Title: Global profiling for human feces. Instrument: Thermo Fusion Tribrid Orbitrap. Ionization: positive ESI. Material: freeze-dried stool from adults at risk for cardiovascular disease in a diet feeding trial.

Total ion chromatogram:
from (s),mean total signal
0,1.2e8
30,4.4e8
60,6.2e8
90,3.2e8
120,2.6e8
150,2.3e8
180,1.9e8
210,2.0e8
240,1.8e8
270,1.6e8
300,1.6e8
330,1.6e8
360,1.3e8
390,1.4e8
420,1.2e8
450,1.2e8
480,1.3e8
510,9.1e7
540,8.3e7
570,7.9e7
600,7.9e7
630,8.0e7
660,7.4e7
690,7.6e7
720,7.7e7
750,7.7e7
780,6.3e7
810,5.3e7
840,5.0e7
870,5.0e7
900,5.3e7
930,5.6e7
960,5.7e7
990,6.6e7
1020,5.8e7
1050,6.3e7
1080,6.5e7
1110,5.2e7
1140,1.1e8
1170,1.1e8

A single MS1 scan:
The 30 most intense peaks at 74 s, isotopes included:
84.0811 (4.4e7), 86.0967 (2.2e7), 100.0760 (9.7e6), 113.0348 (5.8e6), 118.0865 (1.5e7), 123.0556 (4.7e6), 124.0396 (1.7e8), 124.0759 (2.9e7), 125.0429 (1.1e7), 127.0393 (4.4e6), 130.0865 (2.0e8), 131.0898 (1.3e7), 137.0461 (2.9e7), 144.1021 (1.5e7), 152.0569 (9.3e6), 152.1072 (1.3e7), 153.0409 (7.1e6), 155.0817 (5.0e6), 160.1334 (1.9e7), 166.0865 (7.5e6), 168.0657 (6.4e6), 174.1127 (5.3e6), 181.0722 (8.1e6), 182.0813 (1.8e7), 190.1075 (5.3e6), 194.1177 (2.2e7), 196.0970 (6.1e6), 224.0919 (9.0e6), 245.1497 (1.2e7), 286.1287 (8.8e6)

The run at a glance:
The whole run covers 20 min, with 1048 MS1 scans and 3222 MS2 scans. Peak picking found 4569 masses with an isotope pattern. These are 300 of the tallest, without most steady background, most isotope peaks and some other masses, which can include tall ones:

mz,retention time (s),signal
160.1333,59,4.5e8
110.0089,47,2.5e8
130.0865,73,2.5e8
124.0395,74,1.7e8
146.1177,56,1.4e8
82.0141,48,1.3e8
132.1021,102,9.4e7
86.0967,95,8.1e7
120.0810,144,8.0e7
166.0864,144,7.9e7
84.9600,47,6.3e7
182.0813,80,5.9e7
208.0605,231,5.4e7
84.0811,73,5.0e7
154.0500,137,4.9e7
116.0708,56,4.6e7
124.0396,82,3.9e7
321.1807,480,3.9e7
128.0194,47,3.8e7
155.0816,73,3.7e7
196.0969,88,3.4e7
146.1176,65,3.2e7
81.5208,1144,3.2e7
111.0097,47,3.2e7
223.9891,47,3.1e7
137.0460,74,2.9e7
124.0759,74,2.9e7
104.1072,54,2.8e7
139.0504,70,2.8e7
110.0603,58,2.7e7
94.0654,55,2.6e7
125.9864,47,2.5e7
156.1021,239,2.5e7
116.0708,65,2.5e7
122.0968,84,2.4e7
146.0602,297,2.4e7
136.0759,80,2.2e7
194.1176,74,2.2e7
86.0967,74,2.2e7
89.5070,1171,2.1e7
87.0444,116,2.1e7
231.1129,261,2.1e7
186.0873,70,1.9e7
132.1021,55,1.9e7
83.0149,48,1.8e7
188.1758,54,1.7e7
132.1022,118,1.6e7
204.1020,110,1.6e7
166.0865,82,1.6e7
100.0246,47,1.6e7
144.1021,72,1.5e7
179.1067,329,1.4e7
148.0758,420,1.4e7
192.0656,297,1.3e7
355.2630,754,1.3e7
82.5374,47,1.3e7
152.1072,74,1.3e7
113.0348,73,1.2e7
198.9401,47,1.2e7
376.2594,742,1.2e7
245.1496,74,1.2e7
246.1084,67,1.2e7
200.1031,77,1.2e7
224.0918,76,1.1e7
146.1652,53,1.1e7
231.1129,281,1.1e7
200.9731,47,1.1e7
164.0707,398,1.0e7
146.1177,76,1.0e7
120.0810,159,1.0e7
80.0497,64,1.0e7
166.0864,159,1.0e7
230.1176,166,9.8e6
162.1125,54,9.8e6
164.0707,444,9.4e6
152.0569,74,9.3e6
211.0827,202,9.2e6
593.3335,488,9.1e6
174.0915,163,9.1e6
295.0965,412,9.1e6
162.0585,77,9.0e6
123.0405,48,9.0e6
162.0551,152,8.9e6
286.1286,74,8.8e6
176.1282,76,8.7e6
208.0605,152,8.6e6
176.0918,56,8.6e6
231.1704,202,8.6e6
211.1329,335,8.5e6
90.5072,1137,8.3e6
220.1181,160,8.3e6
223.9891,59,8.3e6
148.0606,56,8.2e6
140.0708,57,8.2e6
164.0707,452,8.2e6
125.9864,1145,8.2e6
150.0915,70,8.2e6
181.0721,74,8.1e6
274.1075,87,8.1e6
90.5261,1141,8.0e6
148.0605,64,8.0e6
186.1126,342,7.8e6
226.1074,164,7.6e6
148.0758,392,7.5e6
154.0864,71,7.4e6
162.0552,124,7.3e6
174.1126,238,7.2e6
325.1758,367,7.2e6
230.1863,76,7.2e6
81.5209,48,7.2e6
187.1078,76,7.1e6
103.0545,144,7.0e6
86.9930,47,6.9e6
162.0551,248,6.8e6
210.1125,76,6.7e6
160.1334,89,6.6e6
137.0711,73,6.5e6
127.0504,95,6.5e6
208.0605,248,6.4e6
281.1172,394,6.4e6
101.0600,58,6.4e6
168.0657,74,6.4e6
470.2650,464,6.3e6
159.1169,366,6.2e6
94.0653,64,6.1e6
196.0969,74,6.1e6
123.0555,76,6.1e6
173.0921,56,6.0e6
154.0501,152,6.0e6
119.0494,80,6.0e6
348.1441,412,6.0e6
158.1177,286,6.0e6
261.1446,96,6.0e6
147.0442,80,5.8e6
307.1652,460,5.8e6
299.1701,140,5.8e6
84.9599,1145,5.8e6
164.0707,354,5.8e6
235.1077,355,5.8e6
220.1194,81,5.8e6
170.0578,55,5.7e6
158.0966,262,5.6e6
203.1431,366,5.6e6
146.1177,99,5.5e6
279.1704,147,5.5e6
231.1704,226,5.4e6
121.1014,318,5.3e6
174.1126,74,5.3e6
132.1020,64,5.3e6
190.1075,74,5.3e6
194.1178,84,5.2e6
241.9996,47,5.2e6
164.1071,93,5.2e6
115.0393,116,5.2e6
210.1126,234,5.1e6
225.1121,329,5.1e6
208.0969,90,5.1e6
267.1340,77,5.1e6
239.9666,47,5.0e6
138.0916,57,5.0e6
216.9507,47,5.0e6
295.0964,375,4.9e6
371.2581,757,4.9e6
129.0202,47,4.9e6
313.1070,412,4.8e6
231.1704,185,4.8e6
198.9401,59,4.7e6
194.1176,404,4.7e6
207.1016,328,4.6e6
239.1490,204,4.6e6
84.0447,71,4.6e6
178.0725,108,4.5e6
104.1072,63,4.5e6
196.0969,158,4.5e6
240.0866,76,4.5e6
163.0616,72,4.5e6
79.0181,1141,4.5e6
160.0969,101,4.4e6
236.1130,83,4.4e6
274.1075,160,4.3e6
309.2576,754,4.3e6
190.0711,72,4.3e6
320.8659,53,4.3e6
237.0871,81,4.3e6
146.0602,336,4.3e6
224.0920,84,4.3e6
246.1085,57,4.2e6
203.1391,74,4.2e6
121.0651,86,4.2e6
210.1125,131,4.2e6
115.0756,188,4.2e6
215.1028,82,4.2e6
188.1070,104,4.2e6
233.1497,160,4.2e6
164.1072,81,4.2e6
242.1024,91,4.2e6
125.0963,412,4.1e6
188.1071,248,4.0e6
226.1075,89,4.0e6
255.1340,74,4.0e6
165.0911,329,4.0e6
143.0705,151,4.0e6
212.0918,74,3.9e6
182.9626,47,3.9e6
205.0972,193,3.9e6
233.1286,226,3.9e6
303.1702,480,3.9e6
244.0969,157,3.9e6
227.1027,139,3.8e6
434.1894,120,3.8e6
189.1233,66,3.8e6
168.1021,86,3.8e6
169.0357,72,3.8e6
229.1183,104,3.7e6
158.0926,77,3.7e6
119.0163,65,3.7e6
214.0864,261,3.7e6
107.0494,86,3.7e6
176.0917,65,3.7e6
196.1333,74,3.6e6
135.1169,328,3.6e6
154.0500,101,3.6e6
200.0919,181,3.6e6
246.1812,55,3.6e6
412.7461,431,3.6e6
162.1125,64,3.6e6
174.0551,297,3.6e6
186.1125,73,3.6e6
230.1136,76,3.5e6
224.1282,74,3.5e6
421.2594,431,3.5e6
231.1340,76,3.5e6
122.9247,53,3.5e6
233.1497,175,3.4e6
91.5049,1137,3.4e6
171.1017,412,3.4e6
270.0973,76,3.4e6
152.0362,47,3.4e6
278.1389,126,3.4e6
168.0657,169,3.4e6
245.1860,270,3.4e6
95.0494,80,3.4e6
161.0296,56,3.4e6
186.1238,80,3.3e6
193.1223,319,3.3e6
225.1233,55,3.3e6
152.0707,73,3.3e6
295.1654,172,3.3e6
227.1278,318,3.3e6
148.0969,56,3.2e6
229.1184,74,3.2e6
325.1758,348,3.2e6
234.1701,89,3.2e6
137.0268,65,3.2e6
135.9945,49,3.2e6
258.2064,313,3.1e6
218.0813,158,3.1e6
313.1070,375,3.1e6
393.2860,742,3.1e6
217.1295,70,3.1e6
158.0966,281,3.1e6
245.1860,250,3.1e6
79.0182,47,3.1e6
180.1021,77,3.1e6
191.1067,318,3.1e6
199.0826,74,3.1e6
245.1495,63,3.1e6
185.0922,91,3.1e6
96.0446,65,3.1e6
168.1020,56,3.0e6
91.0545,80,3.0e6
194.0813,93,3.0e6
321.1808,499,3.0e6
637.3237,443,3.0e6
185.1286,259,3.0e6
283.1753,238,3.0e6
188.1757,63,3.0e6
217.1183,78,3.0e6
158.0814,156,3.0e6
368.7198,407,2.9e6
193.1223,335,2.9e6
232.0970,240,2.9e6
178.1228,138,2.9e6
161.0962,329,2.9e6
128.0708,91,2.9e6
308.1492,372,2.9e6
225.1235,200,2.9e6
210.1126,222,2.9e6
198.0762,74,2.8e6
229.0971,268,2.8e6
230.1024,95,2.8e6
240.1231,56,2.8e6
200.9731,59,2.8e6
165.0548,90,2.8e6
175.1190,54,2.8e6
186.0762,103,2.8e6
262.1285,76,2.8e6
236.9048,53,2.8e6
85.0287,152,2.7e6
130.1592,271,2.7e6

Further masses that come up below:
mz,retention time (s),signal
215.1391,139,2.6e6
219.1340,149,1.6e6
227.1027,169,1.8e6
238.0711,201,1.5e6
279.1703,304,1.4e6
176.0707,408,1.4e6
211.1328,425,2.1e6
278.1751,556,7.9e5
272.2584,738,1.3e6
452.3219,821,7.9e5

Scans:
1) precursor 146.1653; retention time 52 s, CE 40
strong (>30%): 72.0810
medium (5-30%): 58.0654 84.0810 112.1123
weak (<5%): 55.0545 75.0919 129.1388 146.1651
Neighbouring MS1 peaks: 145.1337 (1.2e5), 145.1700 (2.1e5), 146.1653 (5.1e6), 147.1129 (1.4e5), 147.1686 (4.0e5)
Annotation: [M+H]+, C7H19N3, NCCCCNCCCN, spermidine [level 2]. (Organic nitrogen compounds / Organonitrogen compounds).
Annotated peaks:
- 55.0545 C4H7+
- 58.0654 C3H8N+
- 72.0810 C4H10N+
- 75.0919 C3H11N2+
- 129.1388 C7H17N2+
- 146.1651 precursor

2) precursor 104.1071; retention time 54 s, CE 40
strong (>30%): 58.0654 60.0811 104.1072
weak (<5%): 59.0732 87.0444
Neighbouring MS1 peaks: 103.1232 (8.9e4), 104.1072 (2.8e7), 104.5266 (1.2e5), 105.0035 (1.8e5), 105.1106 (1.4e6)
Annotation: Choline, C[N+](C)(C)CCO; C5H14NO, [M]+. No standard was run.
Annotated peaks:
- 58.0654 C3H8N+ dimethyliminium
- 60.0811 C3H10N+ protonated trimethylamine
- 104.1072 precursor
Ranked candidates for C5H14NO [M]+:
- Choline, C[N+](C)(C)CCO: 93%
- none of these: 7%

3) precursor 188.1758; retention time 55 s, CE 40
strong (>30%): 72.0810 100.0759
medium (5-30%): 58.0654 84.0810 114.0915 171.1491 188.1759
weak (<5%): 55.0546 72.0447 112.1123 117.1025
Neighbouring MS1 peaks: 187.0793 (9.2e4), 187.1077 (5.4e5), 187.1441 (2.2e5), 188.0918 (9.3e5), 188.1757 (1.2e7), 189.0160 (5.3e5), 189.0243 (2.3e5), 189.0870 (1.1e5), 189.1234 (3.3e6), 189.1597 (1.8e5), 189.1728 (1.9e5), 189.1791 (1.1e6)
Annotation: Putatively N1-Acetylspermidine (C9H21N3O, [M+H]+): CC(=O)NCCCNCCCCN. (Organic acids and derivatives / Carboximidic acids and derivatives).
Annotated peaks:
- 58.0654 C3H8N+
- 72.0447 C3H6NO+
- 72.0810 C4H10N+
- 84.0810 C5H10N+
- 100.0759 C5H10NO+
- 112.1123 C7H14N+
- 114.0915 C6H12NO+
- 117.1025 C5H13N2O+
- 171.1491 C9H19N2O+
- 188.1759 precursor

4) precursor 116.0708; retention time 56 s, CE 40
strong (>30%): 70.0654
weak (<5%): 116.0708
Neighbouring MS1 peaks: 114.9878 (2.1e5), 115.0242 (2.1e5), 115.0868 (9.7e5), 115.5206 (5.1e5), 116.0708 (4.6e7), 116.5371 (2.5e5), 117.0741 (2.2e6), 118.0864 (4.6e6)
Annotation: [M+H]+ of C5H9NO2, probably Proline, O=C(O)C1CCCN1. Likely class: Carboxylic acids and derivatives.
Annotated peaks:
- 70.0654 C4H8N+ pyrrolinium (proline/pyrrolidine immonium)
- 116.0708 precursor
Ranked candidates for C5H9NO2 [M+H]+:
- Proline, O=C(O)C1CCCN1: 77%
- 2-(prop-1-enylamino)acetic acid, CC=CNCC(=O)O: 3%
- none of these: 20%

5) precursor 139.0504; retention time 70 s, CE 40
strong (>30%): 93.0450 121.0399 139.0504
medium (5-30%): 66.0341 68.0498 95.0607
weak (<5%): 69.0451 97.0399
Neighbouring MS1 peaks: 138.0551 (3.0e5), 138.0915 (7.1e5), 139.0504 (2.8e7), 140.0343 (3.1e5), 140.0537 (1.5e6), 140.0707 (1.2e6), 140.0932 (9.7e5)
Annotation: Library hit: Urocanic acid; C6H6N2O2; [M+H]+; C(=CC(=O)O)c1cnc[nH]1.
Annotated peaks:
- 66.0341 C4H4N+
- 68.0498 C4H6N+
- 69.0451 C3H5N2+
- 93.0450 C5H5N2+
- 95.0607 C5H7N2+
- 97.0399 C4H5N2O+
- 121.0399 C6H5N2O+
- 139.0504 precursor

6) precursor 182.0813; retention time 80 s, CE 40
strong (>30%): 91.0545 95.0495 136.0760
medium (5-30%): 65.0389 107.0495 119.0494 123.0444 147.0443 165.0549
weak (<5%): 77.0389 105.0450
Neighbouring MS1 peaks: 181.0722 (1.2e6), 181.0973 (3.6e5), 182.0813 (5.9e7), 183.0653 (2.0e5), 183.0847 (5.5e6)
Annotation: [M+H]+, C9H11NO3, NC(Cc1ccc(O)cc1)C(=O)O, Tyrosine [level 2]. Compound class: Carboxylic acids and derivatives.
Annotated peaks:
- 65.0389 C5H5+
- 77.0389 C6H5+ phenyl
- 91.0545 C7H7+ benzyl/tropylium
- 95.0495 C6H7O+
- 107.0495 C7H7O+ hydroxybenzyl
- 119.0494 C8H7O+
- 123.0444 C7H7O2+
- 136.0760 C8H10NO+ tyrosine immonium
- 147.0443 C9H7O2+
- 165.0549 C9H9O3+

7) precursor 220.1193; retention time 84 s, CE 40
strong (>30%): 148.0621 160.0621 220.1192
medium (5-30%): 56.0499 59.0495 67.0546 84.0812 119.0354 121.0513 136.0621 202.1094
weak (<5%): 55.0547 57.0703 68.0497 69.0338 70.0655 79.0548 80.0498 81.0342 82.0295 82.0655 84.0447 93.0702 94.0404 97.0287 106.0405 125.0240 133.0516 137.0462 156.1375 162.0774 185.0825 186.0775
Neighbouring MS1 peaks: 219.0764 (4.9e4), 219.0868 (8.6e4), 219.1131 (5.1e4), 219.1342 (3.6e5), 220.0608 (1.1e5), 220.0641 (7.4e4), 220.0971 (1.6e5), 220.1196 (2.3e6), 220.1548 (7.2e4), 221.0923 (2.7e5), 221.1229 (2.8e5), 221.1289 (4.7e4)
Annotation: [M+H]+ of C10H13N5O; best candidate, uncertain: Zeatin, CC(=CCNc1nc[nH]c2ncnc1-2)CO. Likely class: Imidazopyrimidines.
Annotated peaks:
- 56.0499 C3H6N+
- 59.0495 C3H7O+
- 67.0546 C5H7+
- 84.0812 C5H10N+
- 119.0354 C5H3N4+
- 121.0513 C5H5N4+
- 136.0621 C5H6N5+
- 148.0621 C6H6N5+
- 160.0621 C7H6N5+
- 202.1094 C10H12N5+
- 220.1192 precursor
Ranked candidates for C10H13N5O [M+H]+:
- Zeatin, CC(=CCNc1nc[nH]c2ncnc1-2)CO: 55%
- 3-ethyl-1-(7H-purin-6-yl)azetidin-3-ol, CCC1(O)CN(c2ncnc3nc[nH]c23)C1: 9%
- none of these: 36%

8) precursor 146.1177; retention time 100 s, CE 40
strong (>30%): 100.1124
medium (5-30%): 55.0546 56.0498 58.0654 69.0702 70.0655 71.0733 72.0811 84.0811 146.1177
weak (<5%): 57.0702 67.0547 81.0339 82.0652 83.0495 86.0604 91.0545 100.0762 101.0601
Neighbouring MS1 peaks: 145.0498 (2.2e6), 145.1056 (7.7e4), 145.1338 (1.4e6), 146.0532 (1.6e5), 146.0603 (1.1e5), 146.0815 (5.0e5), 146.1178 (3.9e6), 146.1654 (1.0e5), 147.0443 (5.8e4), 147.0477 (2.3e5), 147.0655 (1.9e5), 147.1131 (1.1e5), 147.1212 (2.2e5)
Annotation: Level 3: C7H15NO2 | [M+H]+ | N-Methylisoleucine or isomer | CCC(C)C(NC)C(=O)O. Compound class: Organic acids and derivatives > Carboxylic acids and derivatives.
Annotated peaks:
- 56.0498 C3H6N+
- 58.0654 C3H8N+
- 69.0702 C5H9+
- 70.0655 C4H8N+
- 72.0811 C4H10N+
- 100.1124 C6H14N+
- 146.1177 precursor

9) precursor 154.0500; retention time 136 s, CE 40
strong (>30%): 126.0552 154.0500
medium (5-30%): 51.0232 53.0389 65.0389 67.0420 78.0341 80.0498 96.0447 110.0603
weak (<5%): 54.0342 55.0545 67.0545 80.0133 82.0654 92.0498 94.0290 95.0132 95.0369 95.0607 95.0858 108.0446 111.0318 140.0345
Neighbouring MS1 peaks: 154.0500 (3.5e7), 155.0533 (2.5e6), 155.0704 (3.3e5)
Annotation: Putatively 1-Methyl-6-oxo-1,6-dihydropyridine-3-carboxylic acid (C7H7NO3, [M+H]+): Cn1cc(C(=O)O)ccc1=O. (Pyridines and derivatives).
Annotated peaks:
- 51.0232 C4H3+
- 53.0389 C4H5+
- 54.0342 C3H4N+
- 55.0545 C4H7+
- 65.0389 C5H5+
- 78.0341 C5H4N+
- 80.0133 C4H2NO+
- 80.0498 C5H6N+
- 82.0654 C5H8N+
- 92.0498 C6H6N+
- 94.0290 C5H4NO+
- 95.0132 C5H3O2+
- 96.0447 C5H6NO+
- 108.0446 C6H6NO+
- 110.0603 C6H8NO+
- 126.0552 C6H8NO2+
- 140.0345 C6H6NO3+
- 154.0500 precursor

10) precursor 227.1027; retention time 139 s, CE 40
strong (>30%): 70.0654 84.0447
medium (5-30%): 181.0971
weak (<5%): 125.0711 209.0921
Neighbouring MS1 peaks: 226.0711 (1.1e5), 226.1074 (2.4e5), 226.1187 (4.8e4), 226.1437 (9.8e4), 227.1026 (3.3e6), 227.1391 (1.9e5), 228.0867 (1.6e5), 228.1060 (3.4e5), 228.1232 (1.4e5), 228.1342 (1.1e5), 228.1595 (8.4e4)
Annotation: Tentatively Cyclo(Pro-Glu), O=C(O)CCC1NC(=O)C2CCCN2C1=O or a related isomer (C10H14N2O4, [M+H]+). Likely class: Carboxylic acids and derivatives.
Annotated peaks:
- 70.0654 C4H8N+
- 84.0447 C4H6NO+
- 181.0971 C9H13N2O2+
- 209.0921 C10H13N2O3+

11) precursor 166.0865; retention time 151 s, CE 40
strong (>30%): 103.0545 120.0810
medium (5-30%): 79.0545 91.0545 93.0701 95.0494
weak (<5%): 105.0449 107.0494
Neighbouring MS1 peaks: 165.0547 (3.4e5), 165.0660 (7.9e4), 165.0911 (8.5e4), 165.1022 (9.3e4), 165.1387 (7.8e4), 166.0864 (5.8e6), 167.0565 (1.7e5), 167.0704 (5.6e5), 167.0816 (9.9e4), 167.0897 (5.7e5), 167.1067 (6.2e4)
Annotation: [M+H]+ of Phenylalanine (C9H11NO2); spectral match. NC(Cc1ccccc1)C(=O)O. Belongs to Organic acids and derivatives > Carboxylic acids and derivatives.
Annotated peaks:
- 79.0545 C6H7+
- 91.0545 C7H7+ benzyl/tropylium
- 93.0701 C7H9+
- 95.0494 C6H7O+
- 103.0545 C8H7+
- 107.0494 C7H7O+
- 120.0810 C8H10N+ phenylalanine immonium

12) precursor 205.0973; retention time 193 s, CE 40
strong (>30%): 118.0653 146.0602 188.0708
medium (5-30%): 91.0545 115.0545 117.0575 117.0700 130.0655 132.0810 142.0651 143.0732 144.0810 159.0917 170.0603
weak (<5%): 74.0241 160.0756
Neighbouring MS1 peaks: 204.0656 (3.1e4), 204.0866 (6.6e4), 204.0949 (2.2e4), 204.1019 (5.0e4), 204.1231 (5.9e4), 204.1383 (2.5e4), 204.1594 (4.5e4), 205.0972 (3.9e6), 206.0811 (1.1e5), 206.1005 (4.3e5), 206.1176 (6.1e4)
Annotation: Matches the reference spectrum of Tryptophan. Formula C11H12N2O2, ion [M+H]+, structure NC(Cc1c[nH]c2ccccc12)C(=O)O.
Annotated peaks:
- 91.0545 C7H7+
- 115.0545 C9H7+
- 117.0575 C8H7N+•
- 117.0700 C9H9+
- 118.0653 C8H8N+
- 130.0655 C9H8N+ indolylmethyl (quinolinium)
- 132.0810 C9H10N+
- 142.0651 C10H8N+
- 143.0732 C10H9N+•
- 144.0810 C10H10N+
- 146.0602 C9H8NO+
- 159.0917 C10H11N2+ tryptophan immonium
- 170.0603 C11H8NO+
- 188.0708 C11H10NO2+

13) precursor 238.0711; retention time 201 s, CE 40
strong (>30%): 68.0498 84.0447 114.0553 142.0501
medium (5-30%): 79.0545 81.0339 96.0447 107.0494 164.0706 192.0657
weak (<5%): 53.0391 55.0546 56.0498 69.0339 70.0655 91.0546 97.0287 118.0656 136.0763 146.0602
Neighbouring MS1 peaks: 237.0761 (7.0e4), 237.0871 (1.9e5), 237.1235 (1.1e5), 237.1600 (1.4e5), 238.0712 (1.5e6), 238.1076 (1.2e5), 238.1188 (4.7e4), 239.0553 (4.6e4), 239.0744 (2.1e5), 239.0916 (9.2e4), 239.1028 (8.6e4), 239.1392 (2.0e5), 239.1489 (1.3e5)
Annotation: [M+H]+ of C11H11NO5; best candidate, uncertain: O=C(CN1C(=O)CCC1C(=O)O)c1ccco1.
Annotated peaks:
- 68.0498 C4H6N+
- 79.0545 C6H7+
- 81.0339 C5H5O+
- 84.0447 C4H6NO+
- 96.0447 C5H6NO+
- 97.0287 C5H5O2+
- 107.0494 C7H7O+
- 114.0553 C5H8NO2+
- 142.0501 C6H8NO3+
- 164.0706 C9H10NO2+
- 192.0657 C10H10NO3+
Ranked candidates for C11H11NO5 [M+H]+:
- O=C(CN1C(=O)CCC1C(=O)O)c1ccco1: 53%
- none of these: 47%

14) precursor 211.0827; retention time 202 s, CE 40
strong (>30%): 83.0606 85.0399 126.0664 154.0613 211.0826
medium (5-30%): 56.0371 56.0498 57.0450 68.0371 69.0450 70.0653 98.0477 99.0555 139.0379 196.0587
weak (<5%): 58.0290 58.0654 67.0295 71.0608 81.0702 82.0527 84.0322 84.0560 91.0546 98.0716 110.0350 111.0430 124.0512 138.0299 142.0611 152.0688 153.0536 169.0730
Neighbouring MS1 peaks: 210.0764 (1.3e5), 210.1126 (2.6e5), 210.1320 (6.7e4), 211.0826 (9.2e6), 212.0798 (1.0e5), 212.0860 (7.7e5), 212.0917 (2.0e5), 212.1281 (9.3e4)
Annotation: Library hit: 1,3,7-trimethyluric acid; C8H10N4O3; [M+H]+; Cn1c(=O)c2c([nH]c(=O)n2C)n(C)c1=O. Belongs to Imidazopyrimidines.
Annotated peaks:
- 56.0498 C3H6N+
- 57.0450 C2H5N2+
- 58.0654 C3H8N+
- 67.0295 C3H3N2+
- 69.0450 C3H5N2+
- 71.0608 C3H7N2+
- 83.0606 C4H7N2+
- 85.0399 C3H5N2O+
- 98.0716 C4H8N3+
- 99.0555 C4H7N2O+
- 110.0350 C4H4N3O+
- 124.0512 C5H6N3O+
- 126.0664 C5H8N3O+
- 138.0299 C5H4N3O2+
- 139.0379 C5H5N3O2+•
- 142.0611 C5H8N3O2+
- 154.0613 C6H8N3O2+
- 196.0587 C7H8N4O3+•
- 211.0826 precursor

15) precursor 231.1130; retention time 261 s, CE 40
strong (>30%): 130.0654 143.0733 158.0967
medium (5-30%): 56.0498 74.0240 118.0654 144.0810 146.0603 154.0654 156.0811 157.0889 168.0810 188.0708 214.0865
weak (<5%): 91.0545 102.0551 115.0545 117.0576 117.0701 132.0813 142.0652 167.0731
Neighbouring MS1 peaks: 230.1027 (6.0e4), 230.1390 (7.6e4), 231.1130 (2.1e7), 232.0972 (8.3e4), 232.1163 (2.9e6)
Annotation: Putatively Tetrahydroharman-3-carboxylic acid (C13H14N2O2, [M+H]+): CC1NC(C(=O)O)Cc2c1[nH]c1ccccc21. Class: Alkaloids and derivatives / Harmala alkaloids.
Annotated peaks:
- 56.0498 C3H6N+
- 74.0240 C2H4NO2+
- 102.0551 C4H8NO2+
- 115.0545 C9H7+
- 117.0701 C9H9+
- 118.0654 C8H8N+
- 130.0654 C9H8N+ indolylmethyl (quinolinium)
- 132.0813 C9H10N+
- 142.0652 C10H8N+
- 143.0733 C10H9N+•
- 144.0810 C10H10N+
- 146.0603 C9H8NO+
- 154.0654 C11H8N+
- 156.0811 C11H10N+
- 158.0967 C11H12N+
- 168.0810 C12H10N+
- 188.0708 C11H10NO2+
- 214.0865 C13H12NO2+

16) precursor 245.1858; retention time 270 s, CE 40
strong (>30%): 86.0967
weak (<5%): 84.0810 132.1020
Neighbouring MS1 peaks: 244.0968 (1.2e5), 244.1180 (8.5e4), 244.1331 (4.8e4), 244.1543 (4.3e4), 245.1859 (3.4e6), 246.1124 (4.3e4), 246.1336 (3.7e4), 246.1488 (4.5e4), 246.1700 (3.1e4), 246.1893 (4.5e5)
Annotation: Tentatively H-Leu-Ile-OH, CCC(C)C(NC(=O)C(N)CC(C)C)C(=O)O or a related isomer (C12H24N2O3, [M+H]+). Likely class: Carboxylic acids and derivatives.
Annotated peaks:
- 84.0810 C5H10N+
- 86.0967 C5H12N+

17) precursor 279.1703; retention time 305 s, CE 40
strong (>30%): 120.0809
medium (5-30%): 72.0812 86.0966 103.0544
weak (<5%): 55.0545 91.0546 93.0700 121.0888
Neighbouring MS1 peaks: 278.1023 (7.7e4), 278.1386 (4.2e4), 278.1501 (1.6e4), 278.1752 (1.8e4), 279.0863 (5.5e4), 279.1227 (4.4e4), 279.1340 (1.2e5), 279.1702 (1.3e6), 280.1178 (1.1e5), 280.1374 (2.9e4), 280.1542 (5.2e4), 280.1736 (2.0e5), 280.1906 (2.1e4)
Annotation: [M+H]+, C15H22N2O3, C(c1ccccc1)C(N)C(=O)NC(CC(C)C)C(=O)O, H-Phe-Leu-OH [level 2] The isomer Phenylalanylisoleucine (CCC(C)C(NC(=O)C(N)Cc1ccccc1)C(=O)O) fits about as well.
Annotated peaks:
- 86.0966 C5H12N+
- 93.0700 C7H9+
- 103.0544 C8H7+
- 120.0809 C8H10N+

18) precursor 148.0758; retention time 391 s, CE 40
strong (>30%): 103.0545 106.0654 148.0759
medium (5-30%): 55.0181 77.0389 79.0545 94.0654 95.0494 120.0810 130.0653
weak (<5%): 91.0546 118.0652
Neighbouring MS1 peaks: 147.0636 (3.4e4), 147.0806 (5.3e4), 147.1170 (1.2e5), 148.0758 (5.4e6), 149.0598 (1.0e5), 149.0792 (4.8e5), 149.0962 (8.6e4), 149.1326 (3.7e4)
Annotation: [M+H]+ of C9H9NO, probably O=C1CCc2ccccc2N1. Likely class: Quinolines and derivatives.
Annotated peaks:
- 55.0181 C3H3O+
- 77.0389 C6H5+ phenyl
- 79.0545 C6H7+
- 94.0654 C6H8N+
- 95.0494 C6H7O+
- 103.0545 C8H7+
- 106.0654 C7H8N+
- 120.0810 C8H10N+
- 130.0653 C9H8N+
- 148.0759 precursor
Ranked candidates for C9H9NO [M+H]+:
- O=C1CCc2ccccc2N1: 82%
- none of these: 18%

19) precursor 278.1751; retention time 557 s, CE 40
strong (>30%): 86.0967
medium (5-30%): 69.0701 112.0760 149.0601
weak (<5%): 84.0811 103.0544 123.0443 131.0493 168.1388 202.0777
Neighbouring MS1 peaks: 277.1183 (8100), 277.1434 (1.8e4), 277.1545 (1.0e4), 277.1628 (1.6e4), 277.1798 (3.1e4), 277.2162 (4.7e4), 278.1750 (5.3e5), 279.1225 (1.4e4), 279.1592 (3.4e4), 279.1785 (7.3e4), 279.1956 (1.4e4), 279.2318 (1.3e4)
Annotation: [M+H]+ of C16H23NO3, probably O=C(CCCCc1ccc(O)c(O)c1)N1CCCCC1. Likely class: Piperidines.
Annotated peaks:
- 69.0701 C5H9+
- 86.0967 C5H12N+
- 112.0760 C6H10NO+
- 123.0443 C7H7O2+
- 131.0493 C9H7O+
- 149.0601 C9H9O2+
Ranked candidates for C16H23NO3 [M+H]+:
- O=C(CCCCc1ccc(O)c(O)c1)N1CCCCC1: 78%
- none of these: 22%

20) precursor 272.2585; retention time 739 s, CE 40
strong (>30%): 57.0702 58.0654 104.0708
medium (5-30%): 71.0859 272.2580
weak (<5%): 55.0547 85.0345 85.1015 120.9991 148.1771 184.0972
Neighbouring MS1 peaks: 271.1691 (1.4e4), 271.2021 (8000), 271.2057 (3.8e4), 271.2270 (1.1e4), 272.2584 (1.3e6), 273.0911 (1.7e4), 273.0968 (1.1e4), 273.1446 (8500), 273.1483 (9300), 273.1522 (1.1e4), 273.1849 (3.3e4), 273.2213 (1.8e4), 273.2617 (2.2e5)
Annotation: Likely 2-(Dodecyldimethylammonio)acetate, CCCCCCCCCCCC[N+](C)(C)CC(=O)[O-] or a close isomer (C16H33NO2, [M+H]+). Likely class: Carboxylic acids and derivatives.
Annotated peaks:
- 57.0702 C4H9+
- 58.0654 C3H8N+
- 71.0859 C5H11+
- 104.0708 C4H10NO2+
- 272.2580 precursor

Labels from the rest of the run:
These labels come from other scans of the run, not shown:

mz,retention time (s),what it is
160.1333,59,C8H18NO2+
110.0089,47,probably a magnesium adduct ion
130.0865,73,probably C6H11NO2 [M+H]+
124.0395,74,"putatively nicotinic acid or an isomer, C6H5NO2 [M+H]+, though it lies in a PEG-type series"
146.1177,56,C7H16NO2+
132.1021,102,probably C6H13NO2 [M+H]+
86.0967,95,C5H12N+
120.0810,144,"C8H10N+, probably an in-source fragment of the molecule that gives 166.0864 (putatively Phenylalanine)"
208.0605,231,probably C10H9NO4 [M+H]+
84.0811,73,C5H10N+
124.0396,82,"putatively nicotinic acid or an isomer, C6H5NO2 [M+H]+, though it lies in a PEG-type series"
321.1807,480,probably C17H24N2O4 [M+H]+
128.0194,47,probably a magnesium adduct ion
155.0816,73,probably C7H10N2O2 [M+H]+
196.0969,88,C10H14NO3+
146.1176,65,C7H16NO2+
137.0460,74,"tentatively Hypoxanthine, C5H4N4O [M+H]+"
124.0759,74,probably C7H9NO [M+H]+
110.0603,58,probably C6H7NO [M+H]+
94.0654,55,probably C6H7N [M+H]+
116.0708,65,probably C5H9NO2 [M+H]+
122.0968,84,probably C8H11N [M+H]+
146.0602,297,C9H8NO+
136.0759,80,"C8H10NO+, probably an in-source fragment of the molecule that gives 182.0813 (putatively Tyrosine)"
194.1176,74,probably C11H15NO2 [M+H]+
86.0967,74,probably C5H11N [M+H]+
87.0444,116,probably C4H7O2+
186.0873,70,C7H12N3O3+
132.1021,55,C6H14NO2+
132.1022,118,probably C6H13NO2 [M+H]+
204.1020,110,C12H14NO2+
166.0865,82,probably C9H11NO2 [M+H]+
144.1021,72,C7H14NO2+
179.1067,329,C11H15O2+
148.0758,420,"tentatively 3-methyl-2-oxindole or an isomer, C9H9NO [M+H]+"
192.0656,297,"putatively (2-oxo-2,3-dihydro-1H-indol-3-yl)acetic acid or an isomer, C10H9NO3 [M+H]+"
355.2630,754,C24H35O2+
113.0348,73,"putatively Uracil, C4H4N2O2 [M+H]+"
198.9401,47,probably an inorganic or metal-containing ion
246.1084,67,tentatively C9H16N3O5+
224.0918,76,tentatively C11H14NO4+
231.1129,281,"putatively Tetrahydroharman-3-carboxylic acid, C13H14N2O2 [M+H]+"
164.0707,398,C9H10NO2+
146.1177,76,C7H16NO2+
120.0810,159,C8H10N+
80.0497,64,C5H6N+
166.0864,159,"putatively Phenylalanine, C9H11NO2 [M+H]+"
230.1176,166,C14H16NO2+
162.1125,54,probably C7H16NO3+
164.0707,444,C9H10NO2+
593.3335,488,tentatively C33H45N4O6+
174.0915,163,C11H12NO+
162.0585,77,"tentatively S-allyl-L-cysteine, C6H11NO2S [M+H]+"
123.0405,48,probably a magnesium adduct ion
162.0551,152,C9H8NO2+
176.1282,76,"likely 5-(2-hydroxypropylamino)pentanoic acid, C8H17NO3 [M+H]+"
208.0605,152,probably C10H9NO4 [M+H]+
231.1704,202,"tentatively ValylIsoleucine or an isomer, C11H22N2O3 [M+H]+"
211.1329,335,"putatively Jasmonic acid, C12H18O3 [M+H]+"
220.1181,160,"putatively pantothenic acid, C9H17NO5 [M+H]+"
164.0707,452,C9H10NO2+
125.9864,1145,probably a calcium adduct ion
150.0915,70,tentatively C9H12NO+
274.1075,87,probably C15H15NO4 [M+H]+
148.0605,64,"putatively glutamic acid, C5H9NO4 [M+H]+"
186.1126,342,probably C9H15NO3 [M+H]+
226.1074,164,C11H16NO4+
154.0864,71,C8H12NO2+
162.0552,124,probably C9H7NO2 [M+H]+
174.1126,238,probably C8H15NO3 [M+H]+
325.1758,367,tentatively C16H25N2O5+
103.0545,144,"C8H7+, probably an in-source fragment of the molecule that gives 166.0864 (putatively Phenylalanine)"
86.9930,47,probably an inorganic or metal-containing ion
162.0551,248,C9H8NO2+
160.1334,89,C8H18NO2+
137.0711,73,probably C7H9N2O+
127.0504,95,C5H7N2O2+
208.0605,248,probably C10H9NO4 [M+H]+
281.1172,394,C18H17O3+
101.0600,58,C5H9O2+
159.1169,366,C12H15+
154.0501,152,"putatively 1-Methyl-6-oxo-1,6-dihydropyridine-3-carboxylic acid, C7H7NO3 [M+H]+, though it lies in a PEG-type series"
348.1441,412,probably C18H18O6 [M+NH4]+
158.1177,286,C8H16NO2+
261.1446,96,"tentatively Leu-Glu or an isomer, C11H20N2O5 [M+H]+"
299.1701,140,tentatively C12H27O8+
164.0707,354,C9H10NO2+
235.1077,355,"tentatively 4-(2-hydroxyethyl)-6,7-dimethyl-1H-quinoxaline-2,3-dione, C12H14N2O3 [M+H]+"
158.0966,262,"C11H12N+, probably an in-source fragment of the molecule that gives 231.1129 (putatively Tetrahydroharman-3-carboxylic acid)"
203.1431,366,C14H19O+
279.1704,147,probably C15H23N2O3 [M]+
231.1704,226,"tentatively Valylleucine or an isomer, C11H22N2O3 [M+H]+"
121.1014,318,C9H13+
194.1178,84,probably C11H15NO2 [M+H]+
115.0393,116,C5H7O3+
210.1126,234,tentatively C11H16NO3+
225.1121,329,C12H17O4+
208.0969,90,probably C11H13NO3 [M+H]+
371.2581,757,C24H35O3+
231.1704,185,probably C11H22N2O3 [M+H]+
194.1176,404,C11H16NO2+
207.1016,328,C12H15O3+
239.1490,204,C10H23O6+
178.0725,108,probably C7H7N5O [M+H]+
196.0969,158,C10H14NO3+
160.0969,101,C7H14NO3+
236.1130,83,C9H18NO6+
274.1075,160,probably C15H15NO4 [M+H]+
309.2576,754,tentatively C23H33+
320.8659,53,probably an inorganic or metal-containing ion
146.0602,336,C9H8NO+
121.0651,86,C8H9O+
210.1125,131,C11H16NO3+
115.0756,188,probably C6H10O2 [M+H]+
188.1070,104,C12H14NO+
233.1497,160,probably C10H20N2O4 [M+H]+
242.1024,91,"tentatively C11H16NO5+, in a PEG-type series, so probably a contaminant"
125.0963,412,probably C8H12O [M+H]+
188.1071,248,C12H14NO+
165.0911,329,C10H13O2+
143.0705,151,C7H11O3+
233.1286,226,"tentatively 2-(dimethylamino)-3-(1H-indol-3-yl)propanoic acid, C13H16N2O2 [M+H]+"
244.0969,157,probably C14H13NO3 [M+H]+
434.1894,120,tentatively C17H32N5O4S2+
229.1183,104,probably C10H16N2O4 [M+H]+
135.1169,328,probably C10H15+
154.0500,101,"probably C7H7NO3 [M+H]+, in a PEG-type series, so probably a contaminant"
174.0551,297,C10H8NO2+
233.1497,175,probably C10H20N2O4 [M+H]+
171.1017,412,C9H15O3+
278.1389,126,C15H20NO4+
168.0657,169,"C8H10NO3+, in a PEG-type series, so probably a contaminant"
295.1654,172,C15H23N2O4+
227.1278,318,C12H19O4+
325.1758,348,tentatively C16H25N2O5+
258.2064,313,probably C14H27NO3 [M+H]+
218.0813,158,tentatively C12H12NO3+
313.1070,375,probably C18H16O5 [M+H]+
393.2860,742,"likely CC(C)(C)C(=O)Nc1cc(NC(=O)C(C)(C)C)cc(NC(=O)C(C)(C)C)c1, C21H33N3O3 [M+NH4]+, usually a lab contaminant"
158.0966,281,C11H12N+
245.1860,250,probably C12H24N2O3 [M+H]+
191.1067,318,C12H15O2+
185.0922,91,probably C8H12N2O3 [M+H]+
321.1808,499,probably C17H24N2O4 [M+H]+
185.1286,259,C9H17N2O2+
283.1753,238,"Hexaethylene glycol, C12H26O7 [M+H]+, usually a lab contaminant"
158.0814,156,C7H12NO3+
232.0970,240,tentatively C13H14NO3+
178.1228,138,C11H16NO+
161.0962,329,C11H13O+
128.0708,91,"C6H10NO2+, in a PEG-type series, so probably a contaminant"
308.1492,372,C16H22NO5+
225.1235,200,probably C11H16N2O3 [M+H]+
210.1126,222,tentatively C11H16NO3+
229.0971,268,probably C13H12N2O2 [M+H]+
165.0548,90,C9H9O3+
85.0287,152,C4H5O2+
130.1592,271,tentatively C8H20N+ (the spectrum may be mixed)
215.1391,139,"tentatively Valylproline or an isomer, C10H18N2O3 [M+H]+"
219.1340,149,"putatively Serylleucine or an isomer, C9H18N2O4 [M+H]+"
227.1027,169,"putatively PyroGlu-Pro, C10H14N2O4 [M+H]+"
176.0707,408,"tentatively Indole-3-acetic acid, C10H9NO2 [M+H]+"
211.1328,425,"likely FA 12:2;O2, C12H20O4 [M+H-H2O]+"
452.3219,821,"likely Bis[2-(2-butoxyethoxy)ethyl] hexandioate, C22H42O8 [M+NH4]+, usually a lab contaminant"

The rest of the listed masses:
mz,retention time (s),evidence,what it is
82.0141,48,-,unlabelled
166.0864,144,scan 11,"putatively Phenylalanine, C9H11NO2 [M+H]+"
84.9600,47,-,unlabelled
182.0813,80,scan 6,"putatively Tyrosine, C9H11NO3 [M+H]+"
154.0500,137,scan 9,"putatively 1-Methyl-6-oxo-1,6-dihydropyridine-3-carboxylic acid, C7H7NO3 [M+H]+, though it lies in a PEG-type series"
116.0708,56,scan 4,"likely Proline, C5H9NO2 [M+H]+"
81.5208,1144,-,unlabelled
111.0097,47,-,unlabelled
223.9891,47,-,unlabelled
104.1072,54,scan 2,"Choline, C5H14NO [M]+"
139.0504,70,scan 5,"putatively Urocanic acid, C6H6N2O2 [M+H]+"
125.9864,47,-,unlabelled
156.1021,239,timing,probably [M+H-H2O]+ of the molecule that gives 174.1126 (C8H15NO3)
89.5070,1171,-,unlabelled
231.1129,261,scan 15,"putatively Tetrahydroharman-3-carboxylic acid, C13H14N2O2 [M+H]+"
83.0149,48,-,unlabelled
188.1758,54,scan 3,"putatively N1-Acetylspermidine, C9H21N3O [M+H]+"
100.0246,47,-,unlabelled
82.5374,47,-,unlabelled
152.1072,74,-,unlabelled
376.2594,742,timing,"probably [M+H]+ of the molecule that gives 393.2860 (C21H33N3O3), usually a lab contaminant"
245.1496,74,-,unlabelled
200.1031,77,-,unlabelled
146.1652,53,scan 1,"putatively spermidine, C7H19N3 [M+H]+"
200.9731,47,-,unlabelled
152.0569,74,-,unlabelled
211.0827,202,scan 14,"putatively 1,3,7-trimethyluric acid, C8H10N4O3 [M+H]+"
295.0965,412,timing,probably [M+H-2H2O]+ of the molecule that gives 348.1441 (C18H18O6)
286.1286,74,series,"likely an ethoxylated polymer, in a series 44.026 Da apart in neutral mass"
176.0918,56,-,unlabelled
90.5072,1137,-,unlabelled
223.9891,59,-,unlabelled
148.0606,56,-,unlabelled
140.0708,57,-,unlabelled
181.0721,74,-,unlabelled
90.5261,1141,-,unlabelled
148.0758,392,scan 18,"likely O=C1CCc2ccccc2N1, C9H9NO [M+H]+"
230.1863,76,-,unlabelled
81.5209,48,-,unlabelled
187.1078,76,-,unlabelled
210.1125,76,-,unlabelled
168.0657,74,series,"likely an ethoxylated polymer, in a series 44.026 Da apart in neutral mass"
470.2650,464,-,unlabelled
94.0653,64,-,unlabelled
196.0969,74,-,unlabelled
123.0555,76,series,"likely an ethoxylated polymer, in a series 44.026 Da apart in neutral mass"
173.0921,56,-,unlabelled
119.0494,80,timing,probably an in-source fragment of the molecule that gives 182.0813 (putatively Tyrosine)
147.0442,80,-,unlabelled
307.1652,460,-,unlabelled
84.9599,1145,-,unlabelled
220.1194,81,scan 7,"tentatively Zeatin, C10H13N5O [M+H]+"
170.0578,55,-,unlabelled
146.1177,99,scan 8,"tentatively N-Methylisoleucine or an isomer, C7H15NO2 [M+H]+"
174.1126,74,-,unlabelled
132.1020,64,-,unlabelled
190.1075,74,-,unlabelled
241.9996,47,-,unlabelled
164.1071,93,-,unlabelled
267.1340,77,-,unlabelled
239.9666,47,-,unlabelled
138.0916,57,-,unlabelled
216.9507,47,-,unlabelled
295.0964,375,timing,probably [M+H-H2O]+ of the molecule that gives 313.1070 (C18H16O5)
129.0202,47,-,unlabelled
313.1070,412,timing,probably [M+H-H2O]+ of the molecule that gives 348.1441 (C18H18O6)
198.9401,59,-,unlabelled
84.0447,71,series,"likely an ethoxylated polymer, in a series 44.026 Da apart in neutral mass"
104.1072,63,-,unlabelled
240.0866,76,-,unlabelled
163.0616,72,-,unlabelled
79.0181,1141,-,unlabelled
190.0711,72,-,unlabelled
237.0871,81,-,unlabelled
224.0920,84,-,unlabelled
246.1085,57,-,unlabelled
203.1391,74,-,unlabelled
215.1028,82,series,"likely an ethoxylated polymer, in a series 44.026 Da apart in neutral mass"
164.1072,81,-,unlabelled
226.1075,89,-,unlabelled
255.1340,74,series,"likely an ethoxylated polymer, in a series 44.026 Da apart in neutral mass"
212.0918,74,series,"likely an ethoxylated polymer, in a series 44.026 Da apart in neutral mass"
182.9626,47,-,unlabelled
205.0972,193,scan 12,"putatively Tryptophan, C11H12N2O2 [M+H]+"
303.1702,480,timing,probably [M+H-H2O]+ of the molecule that gives 321.1807 (C17H24N2O4)
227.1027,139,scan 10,"tentatively Cyclo(Pro-Glu) or an isomer, C10H14N2O4 [M+H]+"
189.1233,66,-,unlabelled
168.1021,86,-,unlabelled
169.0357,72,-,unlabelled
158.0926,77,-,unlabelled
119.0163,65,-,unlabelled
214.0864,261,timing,probably [M+H-NH3]+ of the molecule that gives 231.1129 (putatively Tetrahydroharman-3-carboxylic acid)
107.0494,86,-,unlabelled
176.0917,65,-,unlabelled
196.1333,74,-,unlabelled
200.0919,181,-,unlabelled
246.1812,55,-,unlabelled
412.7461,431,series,"likely an ethoxylated polymer, in a series 44.026 Da apart in neutral mass"
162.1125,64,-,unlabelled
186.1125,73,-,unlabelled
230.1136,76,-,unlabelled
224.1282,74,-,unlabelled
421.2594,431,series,"likely an ethoxylated polymer, in a series 44.026 Da apart in neutral mass"
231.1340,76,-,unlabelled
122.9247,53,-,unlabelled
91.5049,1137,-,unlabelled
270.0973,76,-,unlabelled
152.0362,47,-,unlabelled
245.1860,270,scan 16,"tentatively H-Leu-Ile-OH or an isomer, C12H24N2O3 [M+H]+"
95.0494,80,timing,probably an in-source fragment of the molecule that gives 182.0813 (putatively Tyrosine)
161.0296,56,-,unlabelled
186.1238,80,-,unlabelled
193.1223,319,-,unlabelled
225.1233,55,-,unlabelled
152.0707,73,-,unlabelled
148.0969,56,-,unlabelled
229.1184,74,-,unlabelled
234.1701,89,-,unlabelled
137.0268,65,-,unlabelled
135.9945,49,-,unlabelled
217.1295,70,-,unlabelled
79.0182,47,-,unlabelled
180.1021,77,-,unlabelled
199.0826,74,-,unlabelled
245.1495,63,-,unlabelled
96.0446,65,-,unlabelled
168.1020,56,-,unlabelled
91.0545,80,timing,probably an in-source fragment of the molecule that gives 182.0813 (putatively Tyrosine)
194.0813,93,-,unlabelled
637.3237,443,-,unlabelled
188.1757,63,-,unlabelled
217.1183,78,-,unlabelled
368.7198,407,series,"likely an ethoxylated polymer, in a series 44.026 Da apart in neutral mass"
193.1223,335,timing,probably [M+H-H2O]+ of the molecule that gives 211.1329 (putatively Jasmonic acid)
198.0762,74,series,"likely an ethoxylated polymer, in a series 44.026 Da apart in neutral mass"
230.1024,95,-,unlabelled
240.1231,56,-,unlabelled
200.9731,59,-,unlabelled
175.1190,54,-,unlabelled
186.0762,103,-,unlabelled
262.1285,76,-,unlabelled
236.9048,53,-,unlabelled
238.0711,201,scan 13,"tentatively O=C(CN1C(=O)CCC1C(=O)O)c1ccco1, C11H11NO5 [M+H]+"
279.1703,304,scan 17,"putatively H-Phe-Leu-OH or an isomer, C15H22N2O3 [M+H]+"
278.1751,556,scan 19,"likely O=C(CCCCc1ccc(O)c(O)c1)N1CCCCC1, C16H23NO3 [M+H]+"
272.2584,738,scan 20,"likely 2-(Dodecyldimethylammonio)acetate or an isomer, C16H33NO2 [M+H]+, usually a lab contaminant"

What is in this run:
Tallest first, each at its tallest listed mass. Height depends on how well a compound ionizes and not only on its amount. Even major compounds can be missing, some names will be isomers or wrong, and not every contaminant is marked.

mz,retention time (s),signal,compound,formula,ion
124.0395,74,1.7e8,putatively nicotinic acid or an isomer,C6H5NO2,[M+H]+
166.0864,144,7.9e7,putatively Phenylalanine,C9H11NO2,[M+H]+
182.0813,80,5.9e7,putatively Tyrosine,C9H11NO3,[M+H]+
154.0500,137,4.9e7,"putatively 1-Methyl-6-oxo-1,6-dihydropyridine-3-carboxylic acid",C7H7NO3,[M+H]+
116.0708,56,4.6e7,likely Proline,C5H9NO2,[M+H]+
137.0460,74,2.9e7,tentatively Hypoxanthine,C5H4N4O,[M+H]+
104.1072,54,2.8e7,Choline,C5H14NO,[M]+
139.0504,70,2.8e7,putatively Urocanic acid,C6H6N2O2,[M+H]+
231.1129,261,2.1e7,putatively Tetrahydroharman-3-carboxylic acid,C13H14N2O2,[M+H]+
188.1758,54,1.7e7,putatively N1-Acetylspermidine,C9H21N3O,[M+H]+
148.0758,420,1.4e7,tentatively 3-methyl-2-oxindole or an isomer,C9H9NO,[M+H]+
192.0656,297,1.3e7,"putatively (2-oxo-2,3-dihydro-1H-indol-3-yl)acetic acid or an isomer",C10H9NO3,[M+H]+
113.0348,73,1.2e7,putatively Uracil,C4H4N2O2,[M+H]+
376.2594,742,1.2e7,"likely CC(C)(C)C(=O)Nc1cc(NC(=O)C(C)(C)C)cc(NC(=O)C(C)(C)C)c1, usually a lab contaminant",C21H33N3O3,probably [M+H]+
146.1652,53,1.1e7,putatively spermidine,C7H19N3,[M+H]+
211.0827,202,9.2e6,"putatively 1,3,7-trimethyluric acid",C8H10N4O3,[M+H]+
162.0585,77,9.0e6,tentatively S-allyl-L-cysteine,C6H11NO2S,[M+H]+
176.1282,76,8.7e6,likely 5-(2-hydroxypropylamino)pentanoic acid,C8H17NO3,[M+H]+
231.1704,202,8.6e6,tentatively ValylIsoleucine or an isomer,C11H22N2O3,[M+H]+
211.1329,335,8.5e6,putatively Jasmonic acid,C12H18O3,[M+H]+
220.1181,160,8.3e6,putatively pantothenic acid,C9H17NO5,[M+H]+
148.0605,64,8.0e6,putatively glutamic acid,C5H9NO4,[M+H]+
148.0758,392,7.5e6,likely O=C1CCc2ccccc2N1,C9H9NO,[M+H]+
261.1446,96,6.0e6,tentatively Leu-Glu or an isomer,C11H20N2O5,[M+H]+
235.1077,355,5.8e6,"tentatively 4-(2-hydroxyethyl)-6,7-dimethyl-1H-quinoxaline-2,3-dione",C12H14N2O3,[M+H]+
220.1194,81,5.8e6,tentatively Zeatin,C10H13N5O,[M+H]+
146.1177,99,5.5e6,tentatively N-Methylisoleucine or an isomer,C7H15NO2,[M+H]+
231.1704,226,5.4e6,tentatively Valylleucine or an isomer,C11H22N2O3,[M+H]+
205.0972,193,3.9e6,putatively Tryptophan,C11H12N2O2,[M+H]+
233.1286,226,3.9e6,tentatively 2-(dimethylamino)-3-(1H-indol-3-yl)propanoic acid,C13H16N2O2,[M+H]+
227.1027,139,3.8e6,tentatively Cyclo(Pro-Glu) or an isomer,C10H14N2O4,[M+H]+
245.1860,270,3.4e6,tentatively H-Leu-Ile-OH or an isomer,C12H24N2O3,[M+H]+
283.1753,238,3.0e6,"Hexaethylene glycol, usually a lab contaminant",C12H26O7,[M+H]+
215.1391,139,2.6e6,tentatively Valylproline or an isomer,C10H18N2O3,[M+H]+
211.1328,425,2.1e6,likely FA 12:2;O2,C12H20O4,[M+H-H2O]+
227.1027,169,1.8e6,putatively PyroGlu-Pro,C10H14N2O4,[M+H]+
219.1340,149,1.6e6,putatively Serylleucine or an isomer,C9H18N2O4,[M+H]+
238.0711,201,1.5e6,tentatively O=C(CN1C(=O)CCC1C(=O)O)c1ccco1,C11H11NO5,[M+H]+
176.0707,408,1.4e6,tentatively Indole-3-acetic acid,C10H9NO2,[M+H]+
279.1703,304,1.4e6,putatively H-Phe-Leu-OH or an isomer,C15H22N2O3,[M+H]+
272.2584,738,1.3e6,"likely 2-(Dodecyldimethylammonio)acetate or an isomer, usually a lab contaminant",C16H33NO2,[M+H]+
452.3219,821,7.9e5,"likely Bis[2-(2-butoxyethoxy)ethyl] hexandioate, usually a lab contaminant",C22H42O8,[M+NH4]+
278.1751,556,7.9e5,likely O=C(CCCCc1ccc(O)c(O)c1)N1CCCCC1,C16H23NO3,[M+H]+